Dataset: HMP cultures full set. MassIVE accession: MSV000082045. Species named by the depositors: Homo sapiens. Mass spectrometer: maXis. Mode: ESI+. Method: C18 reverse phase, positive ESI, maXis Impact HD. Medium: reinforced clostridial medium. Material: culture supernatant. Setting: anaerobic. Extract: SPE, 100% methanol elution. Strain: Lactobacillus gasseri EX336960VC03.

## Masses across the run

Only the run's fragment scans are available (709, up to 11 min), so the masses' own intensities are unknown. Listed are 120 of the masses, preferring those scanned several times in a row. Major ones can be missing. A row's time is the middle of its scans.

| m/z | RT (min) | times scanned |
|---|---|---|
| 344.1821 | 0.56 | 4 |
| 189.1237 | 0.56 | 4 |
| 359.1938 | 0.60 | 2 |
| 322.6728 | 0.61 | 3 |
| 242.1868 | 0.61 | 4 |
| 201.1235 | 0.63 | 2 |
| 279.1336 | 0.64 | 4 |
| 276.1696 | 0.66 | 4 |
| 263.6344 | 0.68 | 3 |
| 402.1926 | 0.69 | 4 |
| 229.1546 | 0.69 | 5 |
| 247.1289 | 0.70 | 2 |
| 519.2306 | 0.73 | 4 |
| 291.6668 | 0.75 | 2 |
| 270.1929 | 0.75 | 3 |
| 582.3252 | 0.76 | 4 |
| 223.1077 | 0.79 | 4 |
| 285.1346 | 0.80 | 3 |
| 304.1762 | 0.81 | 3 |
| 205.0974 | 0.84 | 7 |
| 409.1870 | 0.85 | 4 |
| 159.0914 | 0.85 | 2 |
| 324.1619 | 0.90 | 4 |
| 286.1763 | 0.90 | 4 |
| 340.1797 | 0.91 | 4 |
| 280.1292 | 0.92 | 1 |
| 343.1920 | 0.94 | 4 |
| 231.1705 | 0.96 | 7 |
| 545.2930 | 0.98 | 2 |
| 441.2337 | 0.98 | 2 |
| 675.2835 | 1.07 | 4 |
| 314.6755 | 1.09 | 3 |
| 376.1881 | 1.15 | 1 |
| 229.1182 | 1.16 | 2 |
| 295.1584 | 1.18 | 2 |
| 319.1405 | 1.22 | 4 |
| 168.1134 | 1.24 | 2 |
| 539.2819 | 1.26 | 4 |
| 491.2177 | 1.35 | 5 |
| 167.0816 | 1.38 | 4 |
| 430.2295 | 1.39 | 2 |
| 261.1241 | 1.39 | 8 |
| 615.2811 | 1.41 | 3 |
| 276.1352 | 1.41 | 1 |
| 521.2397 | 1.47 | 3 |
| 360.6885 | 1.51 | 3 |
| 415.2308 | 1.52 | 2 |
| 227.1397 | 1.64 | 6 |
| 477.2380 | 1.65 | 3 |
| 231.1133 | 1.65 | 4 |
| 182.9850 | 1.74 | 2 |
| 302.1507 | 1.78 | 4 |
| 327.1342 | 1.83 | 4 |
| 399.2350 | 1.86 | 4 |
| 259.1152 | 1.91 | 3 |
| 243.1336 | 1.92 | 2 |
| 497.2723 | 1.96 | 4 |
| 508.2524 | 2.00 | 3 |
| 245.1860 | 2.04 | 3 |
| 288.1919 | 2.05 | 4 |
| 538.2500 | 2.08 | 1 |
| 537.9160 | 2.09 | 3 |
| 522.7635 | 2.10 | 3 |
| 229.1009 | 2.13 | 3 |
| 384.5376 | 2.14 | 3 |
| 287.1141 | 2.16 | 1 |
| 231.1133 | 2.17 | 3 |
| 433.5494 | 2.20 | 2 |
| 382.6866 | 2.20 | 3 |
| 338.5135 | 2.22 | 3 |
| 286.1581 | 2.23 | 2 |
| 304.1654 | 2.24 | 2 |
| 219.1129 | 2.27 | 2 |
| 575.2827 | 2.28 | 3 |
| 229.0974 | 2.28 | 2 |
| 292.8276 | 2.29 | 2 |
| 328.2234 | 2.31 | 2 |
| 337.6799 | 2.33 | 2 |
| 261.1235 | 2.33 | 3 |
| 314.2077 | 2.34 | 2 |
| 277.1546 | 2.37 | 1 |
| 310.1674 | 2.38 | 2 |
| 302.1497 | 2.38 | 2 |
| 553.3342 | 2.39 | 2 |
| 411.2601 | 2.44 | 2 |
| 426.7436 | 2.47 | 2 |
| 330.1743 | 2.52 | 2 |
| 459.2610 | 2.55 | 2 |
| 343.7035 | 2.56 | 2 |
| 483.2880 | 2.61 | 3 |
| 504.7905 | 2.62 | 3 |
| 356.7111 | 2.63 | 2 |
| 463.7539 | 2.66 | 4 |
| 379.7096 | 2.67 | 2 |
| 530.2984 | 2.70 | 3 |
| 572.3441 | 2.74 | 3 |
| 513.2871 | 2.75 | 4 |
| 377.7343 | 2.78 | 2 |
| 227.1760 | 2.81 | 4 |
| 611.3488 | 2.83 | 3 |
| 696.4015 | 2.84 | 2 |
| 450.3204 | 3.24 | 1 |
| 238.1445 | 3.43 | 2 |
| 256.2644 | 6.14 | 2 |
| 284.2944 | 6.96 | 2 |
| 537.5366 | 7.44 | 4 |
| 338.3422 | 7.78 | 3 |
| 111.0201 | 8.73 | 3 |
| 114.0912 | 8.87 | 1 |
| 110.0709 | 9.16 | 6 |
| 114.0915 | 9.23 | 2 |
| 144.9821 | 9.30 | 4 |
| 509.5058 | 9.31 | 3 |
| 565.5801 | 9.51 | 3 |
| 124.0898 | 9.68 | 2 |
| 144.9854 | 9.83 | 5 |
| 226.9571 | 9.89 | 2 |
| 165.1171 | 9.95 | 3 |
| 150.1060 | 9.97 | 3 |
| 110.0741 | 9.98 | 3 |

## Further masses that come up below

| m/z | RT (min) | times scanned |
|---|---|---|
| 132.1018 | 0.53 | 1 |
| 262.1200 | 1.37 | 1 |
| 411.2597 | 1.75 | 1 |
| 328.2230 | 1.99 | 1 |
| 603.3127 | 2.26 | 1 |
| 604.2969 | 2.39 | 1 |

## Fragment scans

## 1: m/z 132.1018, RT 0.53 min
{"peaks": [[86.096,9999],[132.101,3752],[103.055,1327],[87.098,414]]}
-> Tentatively Leucine, CC(C)CC(N)C(=O)O or a related isomer (C6H13NO2, [M+H]+). This scan alone may not settle the call. (p = 0.54).
Peaks: 132.101 C6H14NO2+ (precursor) | 86.096 C5H12N+

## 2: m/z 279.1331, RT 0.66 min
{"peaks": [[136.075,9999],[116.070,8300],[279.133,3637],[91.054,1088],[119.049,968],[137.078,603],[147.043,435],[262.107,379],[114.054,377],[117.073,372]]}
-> Neutral formula C14H18N2O4 ([M+H]+); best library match tyrosyl-proline, SMILES NC(Cc1ccc(O)cc1)C(=O)N1CCCC1C(=O)O. A positional isomer or stereoisomer could give the same spectrum.
Peaks: 279.133 C14H19N2O4+ (precursor) | 262.107 C14H16NO4+ | 147.043 C9H7O2+ | 136.075 C8H10NO+ tyrosine immonium | 119.049 C8H7O+ | 116.070 C5H10NO2+ (piece *N1CCCC1C(=O)O) | 114.054 C5H8NO2+ (piece *N1CCCC1C(=O)O) | 91.054 C7H7+ benzyl/tropylium

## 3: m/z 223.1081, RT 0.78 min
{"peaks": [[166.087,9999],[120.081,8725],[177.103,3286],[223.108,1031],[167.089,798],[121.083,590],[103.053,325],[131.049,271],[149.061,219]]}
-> [M+H]+ of Glycyl-L-phenylalanine (C11H14N2O3); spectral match. NCC(=O)NC(Cc1ccccc1)C(=O)O.
Peaks: 223.108 C11H15N2O3+ (precursor) | 177.103 C10H13N2O+ | 166.087 C9H12NO2+ (piece *NC(Cc1ccccc1)C(=O)O) | 149.061 C9H9O2+ (piece *C(Cc1ccccc1)C(=O)O) | 131.049 C9H7O+ | 103.053 C8H7+

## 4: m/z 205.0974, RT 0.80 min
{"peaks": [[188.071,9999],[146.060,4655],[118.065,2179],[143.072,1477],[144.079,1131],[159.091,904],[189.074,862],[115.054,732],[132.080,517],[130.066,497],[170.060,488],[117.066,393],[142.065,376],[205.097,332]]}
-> C11H12N2O2, seen as [M+H]+. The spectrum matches Tryptophan, NC(Cc1c[nH]c2ccccc12)C(=O)O (MSI level 2). Isomers are not excluded.
Peaks: 205.097 C11H13N2O2+ (precursor) | 188.071 C11H10NO2+ | 170.060 C11H8NO+ | 159.091 C10H11N2+ tryptophan immonium | 146.060 C9H8NO+ | 143.072 C10H9N+• | 142.065 C10H8N+ | 132.080 C9H10N+ (piece *Cc1c[nH]c2ccccc12) | 130.066 C9H8N+ indolylmethyl (quinolinium) | 118.065 C8H8N+ (piece *c1c[nH]c2ccccc12) | 117.066 C4H9N2O2+ | 115.054 C9H7+

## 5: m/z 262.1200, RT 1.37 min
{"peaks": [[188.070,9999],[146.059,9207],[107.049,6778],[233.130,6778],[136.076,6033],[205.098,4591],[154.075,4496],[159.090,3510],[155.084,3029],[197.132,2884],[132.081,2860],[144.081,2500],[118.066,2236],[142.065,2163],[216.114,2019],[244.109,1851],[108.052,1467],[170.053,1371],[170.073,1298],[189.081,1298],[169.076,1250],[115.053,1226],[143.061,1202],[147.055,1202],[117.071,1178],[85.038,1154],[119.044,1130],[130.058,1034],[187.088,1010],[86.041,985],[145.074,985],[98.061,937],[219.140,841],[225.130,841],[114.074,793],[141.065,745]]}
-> Tentatively Glycyl-tryptophan, NCC(=O)NC(Cc1c[nH]c2ccccc12)C(=O)O or a related isomer (C13H15N3O3, [M+H]+). (p = 0.67).
Peaks: 244.109 C13H14N3O2+ | 216.114 C12H14N3O+ | 205.098 C11H13N2O2+ | 188.070 C11H10NO2+ | 170.073 C12H10O+• | 169.076 C11H9N2+ | 159.090 C10H11N2+ | 147.055 C8H7N2O+ | 146.059 C9H8NO+ | 144.081 C10H10N+ | 143.061 C9H7N2+ | 142.065 C10H8N+ | 141.065 C6H9N2O2+ | 136.076 C8H10NO+ | 132.081 C9H10N+ | 119.044 C3H7N2O3+ | 118.066 C8H8N+ | 115.053 C9H7+ | 107.049 C7H7O+

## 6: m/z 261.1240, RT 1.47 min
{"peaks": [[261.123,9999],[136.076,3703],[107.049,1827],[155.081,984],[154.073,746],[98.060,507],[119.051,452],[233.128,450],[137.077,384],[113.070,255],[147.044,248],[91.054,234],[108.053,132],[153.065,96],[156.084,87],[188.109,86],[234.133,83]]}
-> C14H16N2O3, seen as [M+H]+. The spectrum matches cyclo(tyrosyl-prolyl), O=C1C(Cc2ccc(O)cc2)N=C(O)C2CCCN12 (MSI level 2).
Peaks: 261.123 C14H17N2O3+ (precursor) | 233.128 C13H17N2O2+ | 155.081 C7H11N2O2+ (piece *C1N=C(O)C2CCCN2C1=O) | 154.073 C7H10N2O2+• | 153.065 C7H9N2O2+ (piece *C1N=C(O)C2CCCN2C1=O) | 147.044 C9H7O2+ | 136.076 C8H10NO+ tyrosine immonium | 113.070 C5H9N2O+ | 107.049 C7H7O+ hydroxybenzyl | 98.060 C5H8NO+ | 91.054 C7H7+ benzyl/tropylium

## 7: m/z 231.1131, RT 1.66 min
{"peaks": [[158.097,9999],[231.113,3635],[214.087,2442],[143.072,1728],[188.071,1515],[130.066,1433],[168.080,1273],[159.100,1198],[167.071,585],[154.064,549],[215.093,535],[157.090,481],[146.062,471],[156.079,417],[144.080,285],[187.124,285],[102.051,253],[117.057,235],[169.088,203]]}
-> [M+H]+ of Tetrahydroharman-3-carboxylic acid (C13H14N2O2); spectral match. CC1NC(C(=O)O)Cc2c1[nH]c1ccccc21 Regioisomers cannot be ruled out by MS2.
Peaks: 231.113 C13H15N2O2+ (precursor) | 214.087 C13H12NO2+ | 188.071 C11H10NO2+ | 187.124 C12H15N2+ | 168.080 C12H10N+ | 158.097 C11H12N+ | 154.064 C11H8N+ | 144.080 C10H10N+ | 143.072 C10H9N+•

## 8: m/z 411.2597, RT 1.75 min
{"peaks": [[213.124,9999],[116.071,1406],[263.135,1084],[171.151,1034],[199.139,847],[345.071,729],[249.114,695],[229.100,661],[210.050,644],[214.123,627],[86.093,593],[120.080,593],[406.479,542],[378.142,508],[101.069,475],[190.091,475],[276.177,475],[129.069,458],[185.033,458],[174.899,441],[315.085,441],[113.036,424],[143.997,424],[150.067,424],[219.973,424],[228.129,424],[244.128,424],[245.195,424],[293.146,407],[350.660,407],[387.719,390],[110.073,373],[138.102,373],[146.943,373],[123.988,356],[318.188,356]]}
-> Tentatively CC(C)C(N)C(=O)NC(C(=O)N1CCCC1C(=O)N1CCCC1C(=O)O)C(C)C or a related isomer (C20H34N4O5, [M+H]+). This scan alone may not settle the call. (p = 0.62).
Peaks: 263.135 C9H19N4O5+ | 244.128 C10H18N3O4+ | 214.123 C14H16NO+ | 213.124 C10H17N2O3+ | 210.050 C8H8N3O4+ | 129.069 C10H9+ | 116.071 C5H10NO2+

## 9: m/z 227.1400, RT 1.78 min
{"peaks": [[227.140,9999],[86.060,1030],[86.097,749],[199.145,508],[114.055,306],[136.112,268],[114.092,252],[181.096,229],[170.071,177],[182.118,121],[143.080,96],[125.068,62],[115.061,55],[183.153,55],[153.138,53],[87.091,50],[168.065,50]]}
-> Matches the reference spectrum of cyclo(L-Leu-L-4-Hyp). Formula C11H18N2O3, ion [M+H]+, structure CC(C)CC1NC(=O)C2CC(O)CN2C1=O. A positional isomer or stereoisomer could give the same spectrum.
Peaks: 227.140 C11H19N2O3+ (precursor) | 199.145 C10H19N2O2+ | 153.138 C9H17N2+ | 143.080 C6H11N2O2+ | 136.112 C9H14N+ | 114.092 C6H12NO+ | 114.055 C5H8NO2+ | 86.097 C5H12N+ | 86.060 C4H8NO+

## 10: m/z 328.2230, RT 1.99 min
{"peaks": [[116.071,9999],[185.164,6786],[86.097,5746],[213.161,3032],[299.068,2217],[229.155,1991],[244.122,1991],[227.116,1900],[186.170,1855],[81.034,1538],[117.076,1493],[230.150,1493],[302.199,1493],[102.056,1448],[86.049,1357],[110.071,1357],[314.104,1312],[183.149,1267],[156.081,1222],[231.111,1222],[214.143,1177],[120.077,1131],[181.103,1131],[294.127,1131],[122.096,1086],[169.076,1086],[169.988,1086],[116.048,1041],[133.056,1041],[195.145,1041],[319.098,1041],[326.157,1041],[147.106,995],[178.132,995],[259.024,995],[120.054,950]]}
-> Tentatively Ile-Val-Pro, CCC(C)C(N)C(=O)NC(C(=O)N1CCCC1C(=O)O)C(C)C or a related isomer (C16H29N3O4, [M+H]+). (p = 0.51).
Peaks: 230.150 C10H20N3O3+ | 229.155 C11H21N2O3+ | 227.116 C11H17NO4+• | 214.143 C11H20NO3+ | 185.164 C10H21N2O+ | 183.149 C10H19N2O+ | 169.076 C11H9N2+ | 156.081 C11H10N+ | 122.096 C8H12N+ | 120.054 C6H6N3+ | 116.071 C5H10NO2+ | 116.048 C8H6N+ | 110.071 C5H8N3+ | 86.097 C5H12N+ | 81.034 C5H5O+
Structure candidates for C16H29N3O4 [M+H]+, most likely first: Ile-Val-Pro, CCC(C)C(N)C(=O)NC(C(=O)N1CCCC1C(=O)O)C(C)C (6%) | Val-Leu-Pro, CC(C)CC(NC(=O)C(N)C(C)C)C(=O)N1CCCC1C(=O)O (5%) | Leu-Val-Pro, CC(C)CC(N)C(=O)NC(C(=O)N1CCCC1C(=O)O)C(C)C (4%) | Val-Ile-Pro, CCC(C)C(NC(=O)C(N)C(C)C)C(=O)N1CCCC1C(=O)O (4%) | not listed (81%)

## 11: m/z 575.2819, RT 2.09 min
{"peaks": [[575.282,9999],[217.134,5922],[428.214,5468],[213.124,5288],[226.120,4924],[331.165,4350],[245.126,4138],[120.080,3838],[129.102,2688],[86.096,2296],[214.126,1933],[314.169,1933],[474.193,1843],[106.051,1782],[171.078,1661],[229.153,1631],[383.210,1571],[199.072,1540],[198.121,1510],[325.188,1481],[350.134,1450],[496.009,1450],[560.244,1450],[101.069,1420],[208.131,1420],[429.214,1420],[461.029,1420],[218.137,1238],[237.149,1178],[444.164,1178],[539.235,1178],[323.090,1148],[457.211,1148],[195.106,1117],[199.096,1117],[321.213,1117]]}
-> Tentatively NC(=O)CCC(NC(=O)C1CCCN1C(=O)C1CCCN1C(=O)C(N)Cc1ccccc1)C(=O)NC(CO)C(=O)O or a related isomer (C27H38N6O8, [M+H]+). (p = 0.70). Class: Polypeptides. This scan alone may not settle the call.
Peaks: 575.282 C27H39N6O8+ (precursor) | 539.235 C27H33N5O7+• | 428.214 C18H30N5O7+ | 350.134 C16H20N3O6+ | 331.165 C18H23N2O4+ | 323.090 C19H15O5+ | 321.213 C13H29N4O5+ | 237.149 C14H21O3+ | 217.134 C13H17N2O+ | 213.124 C10H17N2O3+ | 198.121 C7H14N6O+• | 195.106 C14H13N+• | 171.078 C10H9N3+• | 129.102 C6H13N2O+ | 86.096 C5H12N+

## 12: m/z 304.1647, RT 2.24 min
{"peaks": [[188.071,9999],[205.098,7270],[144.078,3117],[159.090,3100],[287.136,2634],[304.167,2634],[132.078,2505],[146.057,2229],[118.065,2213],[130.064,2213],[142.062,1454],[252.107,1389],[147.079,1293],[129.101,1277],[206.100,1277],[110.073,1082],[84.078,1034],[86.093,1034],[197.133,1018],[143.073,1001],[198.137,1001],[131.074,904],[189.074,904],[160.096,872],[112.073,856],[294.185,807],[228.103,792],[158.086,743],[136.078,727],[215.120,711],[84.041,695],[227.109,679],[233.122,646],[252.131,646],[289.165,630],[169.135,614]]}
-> [M+H]+ of C16H21N3O3; probably Val-trp, CC(C)C(N)C(=O)NC(Cc1c[nH]c2ccccc12)C(=O)O or a near isomer. This scan alone may not settle the call. (p = 0.76).
Peaks: 304.167 C16H22N3O3+ (precursor) | 228.103 C14H14NO2+ | 205.098 C11H13N2O2+ | 197.133 C15H17+ | 188.071 C11H10NO2+ | 147.079 C8H9N3+• | 146.057 C4H8N3O3+ | 143.073 C10H9N+• | 129.101 C6H13N2O+ | 118.065 C8H8N+
Structure candidates for C16H21N3O3 [M+H]+, most likely first: Val-trp, CC(C)C(N)C(=O)NC(Cc1c[nH]c2ccccc12)C(=O)O (32%) | 2-(2-aminopentanoylamino)-3-(1H-indol-3-yl)propanoic acid, CCCC(N)C(=O)NC(Cc1c[nH]c2ccccc12)C(=O)O (15%) | tryptophylvaline, CC(C)C(NC(=O)C(N)Cc1c[nH]c2ccccc12)C(=O)O (6%) | not listed (47%)

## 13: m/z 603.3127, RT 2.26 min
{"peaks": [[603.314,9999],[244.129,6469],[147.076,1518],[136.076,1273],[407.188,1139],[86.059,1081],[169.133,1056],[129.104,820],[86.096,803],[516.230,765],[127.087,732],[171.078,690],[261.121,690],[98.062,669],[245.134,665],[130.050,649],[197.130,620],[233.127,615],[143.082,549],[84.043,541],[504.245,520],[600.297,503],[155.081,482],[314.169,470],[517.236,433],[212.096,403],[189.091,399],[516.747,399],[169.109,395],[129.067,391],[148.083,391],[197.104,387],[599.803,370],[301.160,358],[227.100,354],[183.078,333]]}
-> [M+H]+ of C29H42N6O8; probably CC(C)C(N)C(=O)N1CCCC1C(=O)NC(Cc1ccc(O)cc1)C(=O)N1CCCC1C(=O)NC(CCC(N)=O)C(=O)O or a near isomer. (p = 0.73). Class: Polypeptides.
Peaks: 603.314 C29H43N6O8+ (precursor) | 517.236 C24H33N6O7+ | 516.230 C26H34N3O8+ | 504.245 C24H34N5O7+ | 244.129 C10H18N3O4+ | 197.104 C8H13N4O2+ | 189.091 C12H13O2+ | 171.078 C10H9N3+• | 169.133 C9H17N2O+ | 169.109 C7H13N4O+ | 155.081 C7H11N2O2+ | 147.076 C5H11N2O3+ | 143.082 C6H11N2O2+ | 136.076 C8H10NO+ | 130.050 C5H8NO3+ | 129.067 C5H9N2O2+ | 127.087 C6H11N2O+ | 86.096 C5H12N+ | 86.059 C4H8NO+ | 84.043 C4H6NO+

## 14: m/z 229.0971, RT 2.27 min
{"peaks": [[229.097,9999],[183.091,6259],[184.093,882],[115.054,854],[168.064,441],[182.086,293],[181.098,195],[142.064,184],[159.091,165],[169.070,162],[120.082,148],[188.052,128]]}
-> [M+H]+ of C13H12N2O2; best candidate, uncertain: CC1=NC(C(=O)O)Cc2c1[nH]c1ccccc21. This scan alone may not settle the call. (p = 0.56).
Peaks: 229.097 C13H13N2O2+ (precursor) | 183.091 C12H11N2+ | 115.054 C9H7+
Structure candidates for C13H12N2O2 [M+H]+, most likely first: CC1=NC(C(=O)O)Cc2c1[nH]c1ccccc21 (56%) | not listed (44%)

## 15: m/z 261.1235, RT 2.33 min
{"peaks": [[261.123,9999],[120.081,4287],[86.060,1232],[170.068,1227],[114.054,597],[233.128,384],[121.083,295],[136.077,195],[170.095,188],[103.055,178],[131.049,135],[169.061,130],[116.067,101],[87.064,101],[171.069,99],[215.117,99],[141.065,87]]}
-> Tentative: cyclo(Phe-4-Hyp) (C14H16N2O3, [M+H]+), O=C1NC(Cc2ccccc2)C(=O)N2CC(O)CC12, or a close isomer.
Peaks: 261.123 C14H17N2O3+ (precursor) | 233.128 C13H17N2O2+ | 215.117 C13H15N2O+ | 170.068 C7H10N2O3+• | 131.049 C9H7O+ | 114.054 C5H8NO2+ | 103.055 C8H7+

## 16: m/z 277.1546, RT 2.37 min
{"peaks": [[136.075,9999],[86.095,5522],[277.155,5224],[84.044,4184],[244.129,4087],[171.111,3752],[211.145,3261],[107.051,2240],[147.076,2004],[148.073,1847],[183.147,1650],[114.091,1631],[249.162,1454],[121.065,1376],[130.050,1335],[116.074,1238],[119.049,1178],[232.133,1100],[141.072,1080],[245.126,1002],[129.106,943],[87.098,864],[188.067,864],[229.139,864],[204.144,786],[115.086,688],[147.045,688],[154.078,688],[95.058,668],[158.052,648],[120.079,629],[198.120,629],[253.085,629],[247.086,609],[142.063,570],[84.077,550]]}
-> Tentatively Cyclo(Tyr-Leu), CC(C)CC1NC(=O)C(Cc2ccc(O)cc2)NC1=O or a related isomer (C15H20N2O3, [M+H]+). (p = 0.64).
Peaks: 277.155 C15H21N2O3+ (precursor) | 232.133 C14H18NO2+ | 211.145 C11H19N2O2+ | 147.076 C5H11N2O3+ | 147.045 C9H7O2+ | 136.075 C8H10NO+ | 130.050 C5H8NO3+ | 121.065 C8H9O+ | 119.049 C8H7O+ | 115.086 C5H11N2O+ | 114.091 C6H12NO+ | 86.095 C5H12N+ | 84.044 C4H6NO+
Structure candidates for C15H20N2O3 [M+H]+, most likely first: Cyclo(Tyr-Leu), CC(C)CC1NC(=O)C(Cc2ccc(O)cc2)NC1=O (41%) | CCC(C)C1NC(=O)C(Cc2ccc(O)cc2)NC1=O (11%) | not listed (48%)

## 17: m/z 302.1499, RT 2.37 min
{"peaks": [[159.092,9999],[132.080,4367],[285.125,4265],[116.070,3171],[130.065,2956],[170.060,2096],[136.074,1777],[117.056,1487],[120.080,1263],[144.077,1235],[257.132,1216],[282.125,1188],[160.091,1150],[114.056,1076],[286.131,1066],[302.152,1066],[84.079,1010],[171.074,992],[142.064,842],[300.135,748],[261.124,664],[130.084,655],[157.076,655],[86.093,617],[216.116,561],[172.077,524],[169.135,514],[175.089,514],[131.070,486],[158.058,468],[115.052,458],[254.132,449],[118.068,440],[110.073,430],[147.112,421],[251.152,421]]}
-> [M+H]+ of C16H19N3O3: trp-pro, NC(Cc1c[nH]c2ccccc12)C(=O)N1CCCC1C(=O)O, or an isomer much like it. (p = 0.92).
Peaks: 302.152 C16H20N3O3+ (precursor) | 261.124 C14H17N2O3+ | 170.060 C11H8NO+ | 159.092 C10H11N2+ | 157.076 C10H9N2+ | 147.112 C6H15N2O2+ | 144.077 C5H10N3O2+ | 132.080 C9H10N+ | 130.065 C9H8N+ | 117.056 C5H9O3+ | 116.070 C5H10NO2+ | 114.056 C5H8NO2+

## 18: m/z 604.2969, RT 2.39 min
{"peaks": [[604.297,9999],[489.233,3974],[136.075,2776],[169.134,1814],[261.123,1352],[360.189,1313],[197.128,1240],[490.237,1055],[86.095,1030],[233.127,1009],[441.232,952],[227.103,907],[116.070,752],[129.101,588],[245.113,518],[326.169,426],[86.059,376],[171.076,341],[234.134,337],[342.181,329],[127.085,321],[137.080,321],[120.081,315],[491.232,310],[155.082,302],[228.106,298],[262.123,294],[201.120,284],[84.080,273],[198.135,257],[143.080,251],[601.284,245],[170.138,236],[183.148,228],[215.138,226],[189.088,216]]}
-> Tentatively beta-casochemotide-1, CC(C)C(NC(=O)C1CCCN1C(=O)C(N)Cc1ccc(O)cc1)C(=O)NC(CCC(=O)O)C(=O)N1CCCC1C(=O)O or a related isomer (C29H41N5O9, [M+H]+). (p = 0.70). Class: Polypeptides.
Peaks: 604.297 C29H42N5O9+ (precursor) | 491.232 C27H31N4O5+ | 489.233 C24H33N4O7+ | 441.232 C20H33N4O7+ | 342.181 C19H24N3O3+ | 262.123 C18H16NO+ | 261.123 C14H17N2O3+ | 245.113 C10H17N2O5+ | 233.127 C13H17N2O2+ | 227.103 C10H15N2O4+ | 215.138 C10H19N2O3+ | 198.135 C8H16N5O+ | 197.128 C10H17N2O2+ | 189.088 C7H13N2O4+ | 171.076 C7H11N2O3+ | 169.134 C9H17N2O+ | 155.082 C7H11N2O2+ | 143.080 C6H11N2O2+ | 136.075 C8H10NO+ | 116.070 C5H10NO2+ | 84.080 C5H10N+

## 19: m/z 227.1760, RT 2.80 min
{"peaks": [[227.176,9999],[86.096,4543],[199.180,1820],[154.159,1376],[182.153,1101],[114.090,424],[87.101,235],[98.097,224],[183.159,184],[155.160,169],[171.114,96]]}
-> Tentatively Cyclo(L-leucyl-leucyl), CC(C)CC1NC(=O)C(CC(C)C)NC1=O or a related isomer (C12H22N2O2, [M+H]+). (p = 0.51). Class: Carboxylic acids and derivatives.
Peaks: 227.176 C12H23N2O2+ (precursor) | 199.180 C11H23N2O+ | 182.153 C11H20NO+ | 154.159 C10H20N+ | 114.090 C6H12NO+ | 98.097 C6H12N+ | 86.096 C5H12N+

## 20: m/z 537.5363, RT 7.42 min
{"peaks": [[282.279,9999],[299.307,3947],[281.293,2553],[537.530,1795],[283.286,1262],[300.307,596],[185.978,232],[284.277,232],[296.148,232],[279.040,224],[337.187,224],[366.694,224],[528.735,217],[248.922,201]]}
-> Tentatively N-[2-(hexadecanoylamino)ethyl]hexadecanamide, CCCCCCCCCCCCCCCC(=O)NCCNC(=O)CCCCCCCCCCCCCCC or a related isomer (C34H68N2O2, [M+H]+). (p = 0.67). Class: Fatty Acyls.
Peaks: 537.530 C34H69N2O2+ (precursor) | 299.307 C18H39N2O+ | 282.279 C18H36NO+ | 281.293 C18H37N2+

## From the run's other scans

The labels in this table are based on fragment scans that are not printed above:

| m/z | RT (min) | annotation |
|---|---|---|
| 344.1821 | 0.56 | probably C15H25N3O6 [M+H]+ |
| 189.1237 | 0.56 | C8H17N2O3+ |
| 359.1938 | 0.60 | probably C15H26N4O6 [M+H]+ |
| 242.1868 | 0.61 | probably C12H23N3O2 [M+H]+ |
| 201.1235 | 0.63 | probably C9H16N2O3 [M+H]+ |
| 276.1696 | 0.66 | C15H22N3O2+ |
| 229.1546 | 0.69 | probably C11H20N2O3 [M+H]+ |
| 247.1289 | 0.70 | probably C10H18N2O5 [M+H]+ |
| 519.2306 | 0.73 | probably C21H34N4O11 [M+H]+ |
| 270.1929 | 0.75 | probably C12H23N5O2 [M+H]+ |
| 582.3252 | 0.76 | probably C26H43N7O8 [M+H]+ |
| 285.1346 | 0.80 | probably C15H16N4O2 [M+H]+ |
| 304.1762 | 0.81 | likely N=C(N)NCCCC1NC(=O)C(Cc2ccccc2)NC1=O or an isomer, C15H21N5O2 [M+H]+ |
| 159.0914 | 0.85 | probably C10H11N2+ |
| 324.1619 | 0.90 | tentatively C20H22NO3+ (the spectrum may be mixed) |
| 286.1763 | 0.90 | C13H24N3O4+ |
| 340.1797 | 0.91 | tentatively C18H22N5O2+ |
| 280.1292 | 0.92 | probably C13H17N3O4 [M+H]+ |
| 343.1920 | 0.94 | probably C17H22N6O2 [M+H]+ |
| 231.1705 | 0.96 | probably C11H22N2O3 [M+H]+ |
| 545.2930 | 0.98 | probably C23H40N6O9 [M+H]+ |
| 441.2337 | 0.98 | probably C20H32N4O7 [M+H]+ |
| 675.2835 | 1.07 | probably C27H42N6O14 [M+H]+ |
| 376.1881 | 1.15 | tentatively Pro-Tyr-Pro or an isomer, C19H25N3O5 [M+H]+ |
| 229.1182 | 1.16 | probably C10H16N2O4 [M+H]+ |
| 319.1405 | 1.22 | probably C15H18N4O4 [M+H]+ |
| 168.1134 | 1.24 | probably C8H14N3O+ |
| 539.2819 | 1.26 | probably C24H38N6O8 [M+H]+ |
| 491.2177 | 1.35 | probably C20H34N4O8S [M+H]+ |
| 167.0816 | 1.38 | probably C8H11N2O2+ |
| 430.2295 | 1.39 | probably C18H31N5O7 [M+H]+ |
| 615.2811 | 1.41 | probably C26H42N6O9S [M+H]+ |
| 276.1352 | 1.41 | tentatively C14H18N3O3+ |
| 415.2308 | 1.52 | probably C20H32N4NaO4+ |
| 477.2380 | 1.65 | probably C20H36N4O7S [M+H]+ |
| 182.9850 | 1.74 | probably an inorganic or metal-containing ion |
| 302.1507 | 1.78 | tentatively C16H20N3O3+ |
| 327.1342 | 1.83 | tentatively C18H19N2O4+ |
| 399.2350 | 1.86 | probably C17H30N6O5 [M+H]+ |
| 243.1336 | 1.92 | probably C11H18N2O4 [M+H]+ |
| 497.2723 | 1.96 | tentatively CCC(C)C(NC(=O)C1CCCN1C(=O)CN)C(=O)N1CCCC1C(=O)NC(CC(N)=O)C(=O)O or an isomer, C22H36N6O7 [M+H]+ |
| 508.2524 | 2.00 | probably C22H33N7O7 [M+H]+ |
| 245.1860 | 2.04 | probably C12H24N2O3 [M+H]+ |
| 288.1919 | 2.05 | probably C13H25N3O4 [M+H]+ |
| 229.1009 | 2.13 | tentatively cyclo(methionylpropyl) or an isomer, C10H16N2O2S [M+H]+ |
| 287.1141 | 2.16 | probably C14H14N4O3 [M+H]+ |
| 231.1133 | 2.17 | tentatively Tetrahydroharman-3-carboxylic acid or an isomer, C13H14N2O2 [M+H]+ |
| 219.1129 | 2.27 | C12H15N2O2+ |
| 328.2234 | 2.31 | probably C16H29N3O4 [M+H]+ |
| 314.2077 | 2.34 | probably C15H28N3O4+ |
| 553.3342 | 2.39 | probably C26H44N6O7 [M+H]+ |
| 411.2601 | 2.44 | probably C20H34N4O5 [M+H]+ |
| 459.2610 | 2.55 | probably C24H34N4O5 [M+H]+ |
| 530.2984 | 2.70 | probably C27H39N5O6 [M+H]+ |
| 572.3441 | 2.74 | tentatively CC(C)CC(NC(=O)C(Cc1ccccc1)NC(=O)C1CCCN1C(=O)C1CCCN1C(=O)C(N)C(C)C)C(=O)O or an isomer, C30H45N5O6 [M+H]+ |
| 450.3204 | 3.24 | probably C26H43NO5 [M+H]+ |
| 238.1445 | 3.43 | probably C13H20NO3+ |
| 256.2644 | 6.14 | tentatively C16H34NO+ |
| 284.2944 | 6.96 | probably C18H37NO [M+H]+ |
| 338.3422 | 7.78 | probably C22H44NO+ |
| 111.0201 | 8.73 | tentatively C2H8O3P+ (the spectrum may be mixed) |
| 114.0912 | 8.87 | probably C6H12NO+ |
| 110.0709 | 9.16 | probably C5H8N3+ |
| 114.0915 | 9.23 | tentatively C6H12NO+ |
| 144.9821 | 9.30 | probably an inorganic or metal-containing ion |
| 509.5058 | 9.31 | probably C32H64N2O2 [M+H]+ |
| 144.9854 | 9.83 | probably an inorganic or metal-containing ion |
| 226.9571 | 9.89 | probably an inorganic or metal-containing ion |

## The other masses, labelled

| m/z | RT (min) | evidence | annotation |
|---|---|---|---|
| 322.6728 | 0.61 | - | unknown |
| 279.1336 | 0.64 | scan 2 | putatively tyrosyl-proline, C14H18N2O4 [M+H]+ |
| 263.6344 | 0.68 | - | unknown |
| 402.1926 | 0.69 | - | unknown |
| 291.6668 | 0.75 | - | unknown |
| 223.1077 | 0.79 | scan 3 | putatively Glycyl-L-phenylalanine, C11H14N2O3 [M+H]+ |
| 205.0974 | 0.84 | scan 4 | putatively Tryptophan, C11H12N2O2 [M+H]+ |
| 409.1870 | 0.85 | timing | probably [2M+H]+ of the molecule that gives 205.0974 (putatively Tryptophan) |
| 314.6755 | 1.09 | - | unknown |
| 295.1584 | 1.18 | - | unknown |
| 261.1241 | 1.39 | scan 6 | putatively cyclo(tyrosyl-prolyl), C14H16N2O3 [M+H]+ |
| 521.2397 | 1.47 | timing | probably [2M+H]+ of the molecule that gives 261.1241 (putatively cyclo(tyrosyl-prolyl)) |
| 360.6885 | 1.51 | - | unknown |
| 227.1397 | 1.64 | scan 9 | putatively cyclo(L-Leu-L-4-Hyp) or an isomer, C11H18N2O3 [M+H]+ |
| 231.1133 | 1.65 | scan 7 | putatively Tetrahydroharman-3-carboxylic acid, C13H14N2O2 [M+H]+ |
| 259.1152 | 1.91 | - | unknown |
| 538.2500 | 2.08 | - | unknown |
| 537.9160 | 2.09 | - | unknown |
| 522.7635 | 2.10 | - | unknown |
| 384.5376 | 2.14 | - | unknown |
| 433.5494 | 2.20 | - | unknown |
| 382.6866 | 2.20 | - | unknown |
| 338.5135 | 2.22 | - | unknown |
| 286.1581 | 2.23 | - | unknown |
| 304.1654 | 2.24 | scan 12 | likely Val-trp or an isomer, C16H21N3O3 [M+H]+ |
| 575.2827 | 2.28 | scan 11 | tentatively NC(=O)CCC(NC(=O)C1CCCN1C(=O)C1CCCN1C(=O)C(N)Cc1ccccc1)C(=O)NC(CO)C(=O)O or an isomer, C27H38N6O8 [M+H]+ |
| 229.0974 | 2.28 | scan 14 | tentatively CC1=NC(C(=O)O)Cc2c1[nH]c1ccccc21, C13H12N2O2 [M+H]+ |
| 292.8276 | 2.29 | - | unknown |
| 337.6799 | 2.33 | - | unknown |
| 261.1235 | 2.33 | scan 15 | tentatively cyclo(Phe-4-Hyp) or an isomer, C14H16N2O3 [M+H]+ |
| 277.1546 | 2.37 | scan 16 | tentatively Cyclo(Tyr-Leu) or an isomer, C15H20N2O3 [M+H]+ |
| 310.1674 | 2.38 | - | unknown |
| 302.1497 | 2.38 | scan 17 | trp-pro or an isomer, C16H19N3O3 [M+H]+ |
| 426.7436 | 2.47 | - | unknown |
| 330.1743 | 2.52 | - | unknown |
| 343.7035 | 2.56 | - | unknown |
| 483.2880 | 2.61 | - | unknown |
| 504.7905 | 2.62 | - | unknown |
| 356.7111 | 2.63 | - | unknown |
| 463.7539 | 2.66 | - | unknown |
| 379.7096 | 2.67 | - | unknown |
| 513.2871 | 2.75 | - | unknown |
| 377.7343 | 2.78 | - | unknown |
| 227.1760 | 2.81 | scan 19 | tentatively Cyclo(L-leucyl-leucyl) or an isomer, C12H22N2O2 [M+H]+ |
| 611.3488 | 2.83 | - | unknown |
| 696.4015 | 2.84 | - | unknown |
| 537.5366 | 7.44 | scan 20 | tentatively N-[2-(hexadecanoylamino)ethyl]hexadecanamide or an isomer, C34H68N2O2 [M+H]+, usually a lab contaminant |
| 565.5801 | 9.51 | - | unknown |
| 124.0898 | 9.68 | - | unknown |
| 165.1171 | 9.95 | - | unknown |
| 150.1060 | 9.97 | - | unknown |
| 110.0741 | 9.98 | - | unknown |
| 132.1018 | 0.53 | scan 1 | tentatively Leucine or an isomer, C6H13NO2 [M+H]+ |
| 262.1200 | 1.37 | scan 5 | tentatively Glycyl-tryptophan or an isomer, C13H15N3O3 [M+H]+ |
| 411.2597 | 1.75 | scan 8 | tentatively CC(C)C(N)C(=O)NC(C(=O)N1CCCC1C(=O)N1CCCC1C(=O)O)C(C)C or an isomer, C20H34N4O5 [M+H]+ |
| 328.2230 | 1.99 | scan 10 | tentatively Ile-Val-Pro or an isomer, C16H29N3O4 [M+H]+ |
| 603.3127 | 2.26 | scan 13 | likely CC(C)C(N)C(=O)N1CCCC1C(=O)NC(Cc1ccc(O)cc1)C(=O)N1CCCC1C(=O)NC(CCC(N)=O)C(=O)O or an isomer, C29H42N6O8 [M+H]+ |
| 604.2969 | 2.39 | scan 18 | tentatively beta-casochemotide-1 or an isomer, C29H41N5O9 [M+H]+ |

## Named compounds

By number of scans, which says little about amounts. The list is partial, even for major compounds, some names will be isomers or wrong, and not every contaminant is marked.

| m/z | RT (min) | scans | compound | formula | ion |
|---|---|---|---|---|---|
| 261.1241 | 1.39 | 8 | putatively cyclo(tyrosyl-prolyl) | C14H16N2O3 | [M+H]+ |
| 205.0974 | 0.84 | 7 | putatively Tryptophan | C11H12N2O2 | [M+H]+ |
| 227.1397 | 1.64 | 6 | putatively cyclo(L-Leu-L-4-Hyp) or an isomer | C11H18N2O3 | [M+H]+ |
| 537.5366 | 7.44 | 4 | tentatively N-[2-(hexadecanoylamino)ethyl]hexadecanamide or an isomer, usually a lab contaminant | C34H68N2O2 | [M+H]+ |
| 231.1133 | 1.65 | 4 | putatively Tetrahydroharman-3-carboxylic acid | C13H14N2O2 | [M+H]+ |
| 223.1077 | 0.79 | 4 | putatively Glycyl-L-phenylalanine | C11H14N2O3 | [M+H]+ |
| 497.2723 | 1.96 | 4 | tentatively CCC(C)C(NC(=O)C1CCCN1C(=O)CN)C(=O)N1CCCC1C(=O)NC(CC(N)=O)C(=O)O or an isomer | C22H36N6O7 | [M+H]+ |
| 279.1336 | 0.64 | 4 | putatively tyrosyl-proline | C14H18N2O4 | [M+H]+ |
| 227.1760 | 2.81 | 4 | tentatively Cyclo(L-leucyl-leucyl) or an isomer | C12H22N2O2 | [M+H]+ |
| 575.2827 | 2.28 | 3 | tentatively NC(=O)CCC(NC(=O)C1CCCN1C(=O)C1CCCN1C(=O)C(N)Cc1ccccc1)C(=O)NC(CO)C(=O)O or an isomer | C27H38N6O8 | [M+H]+ |
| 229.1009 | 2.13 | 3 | tentatively cyclo(methionylpropyl) or an isomer | C10H16N2O2S | [M+H]+ |
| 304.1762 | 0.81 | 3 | likely N=C(N)NCCCC1NC(=O)C(Cc2ccccc2)NC1=O or an isomer | C15H21N5O2 | [M+H]+ |
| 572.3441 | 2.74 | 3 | tentatively CC(C)CC(NC(=O)C(Cc1ccccc1)NC(=O)C1CCCN1C(=O)C1CCCN1C(=O)C(N)C(C)C)C(=O)O or an isomer | C30H45N5O6 | [M+H]+ |
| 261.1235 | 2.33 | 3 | tentatively cyclo(Phe-4-Hyp) or an isomer | C14H16N2O3 | [M+H]+ |
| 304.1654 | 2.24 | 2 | likely Val-trp or an isomer | C16H21N3O3 | [M+H]+ |
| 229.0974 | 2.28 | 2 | tentatively CC1=NC(C(=O)O)Cc2c1[nH]c1ccccc21 | C13H12N2O2 | [M+H]+ |
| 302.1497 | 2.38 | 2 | trp-pro or an isomer | C16H19N3O3 | [M+H]+ |
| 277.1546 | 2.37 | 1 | tentatively Cyclo(Tyr-Leu) or an isomer | C15H20N2O3 | [M+H]+ |
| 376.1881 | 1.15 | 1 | tentatively Pro-Tyr-Pro or an isomer | C19H25N3O5 | [M+H]+ |
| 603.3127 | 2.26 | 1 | likely CC(C)C(N)C(=O)N1CCCC1C(=O)NC(Cc1ccc(O)cc1)C(=O)N1CCCC1C(=O)NC(CCC(N)=O)C(=O)O or an isomer | C29H42N6O8 | [M+H]+ |
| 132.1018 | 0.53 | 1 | tentatively Leucine or an isomer | C6H13NO2 | [M+H]+ |
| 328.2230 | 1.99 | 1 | tentatively Ile-Val-Pro or an isomer | C16H29N3O4 | [M+H]+ |
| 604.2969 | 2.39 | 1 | tentatively beta-casochemotide-1 or an isomer | C29H41N5O9 | [M+H]+ |
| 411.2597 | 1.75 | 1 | tentatively CC(C)C(N)C(=O)NC(C(=O)N1CCCC1C(=O)N1CCCC1C(=O)O)C(C)C or an isomer | C20H34N4O5 | [M+H]+ |
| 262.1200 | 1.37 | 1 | tentatively Glycyl-tryptophan or an isomer | C13H15N3O3 | [M+H]+ |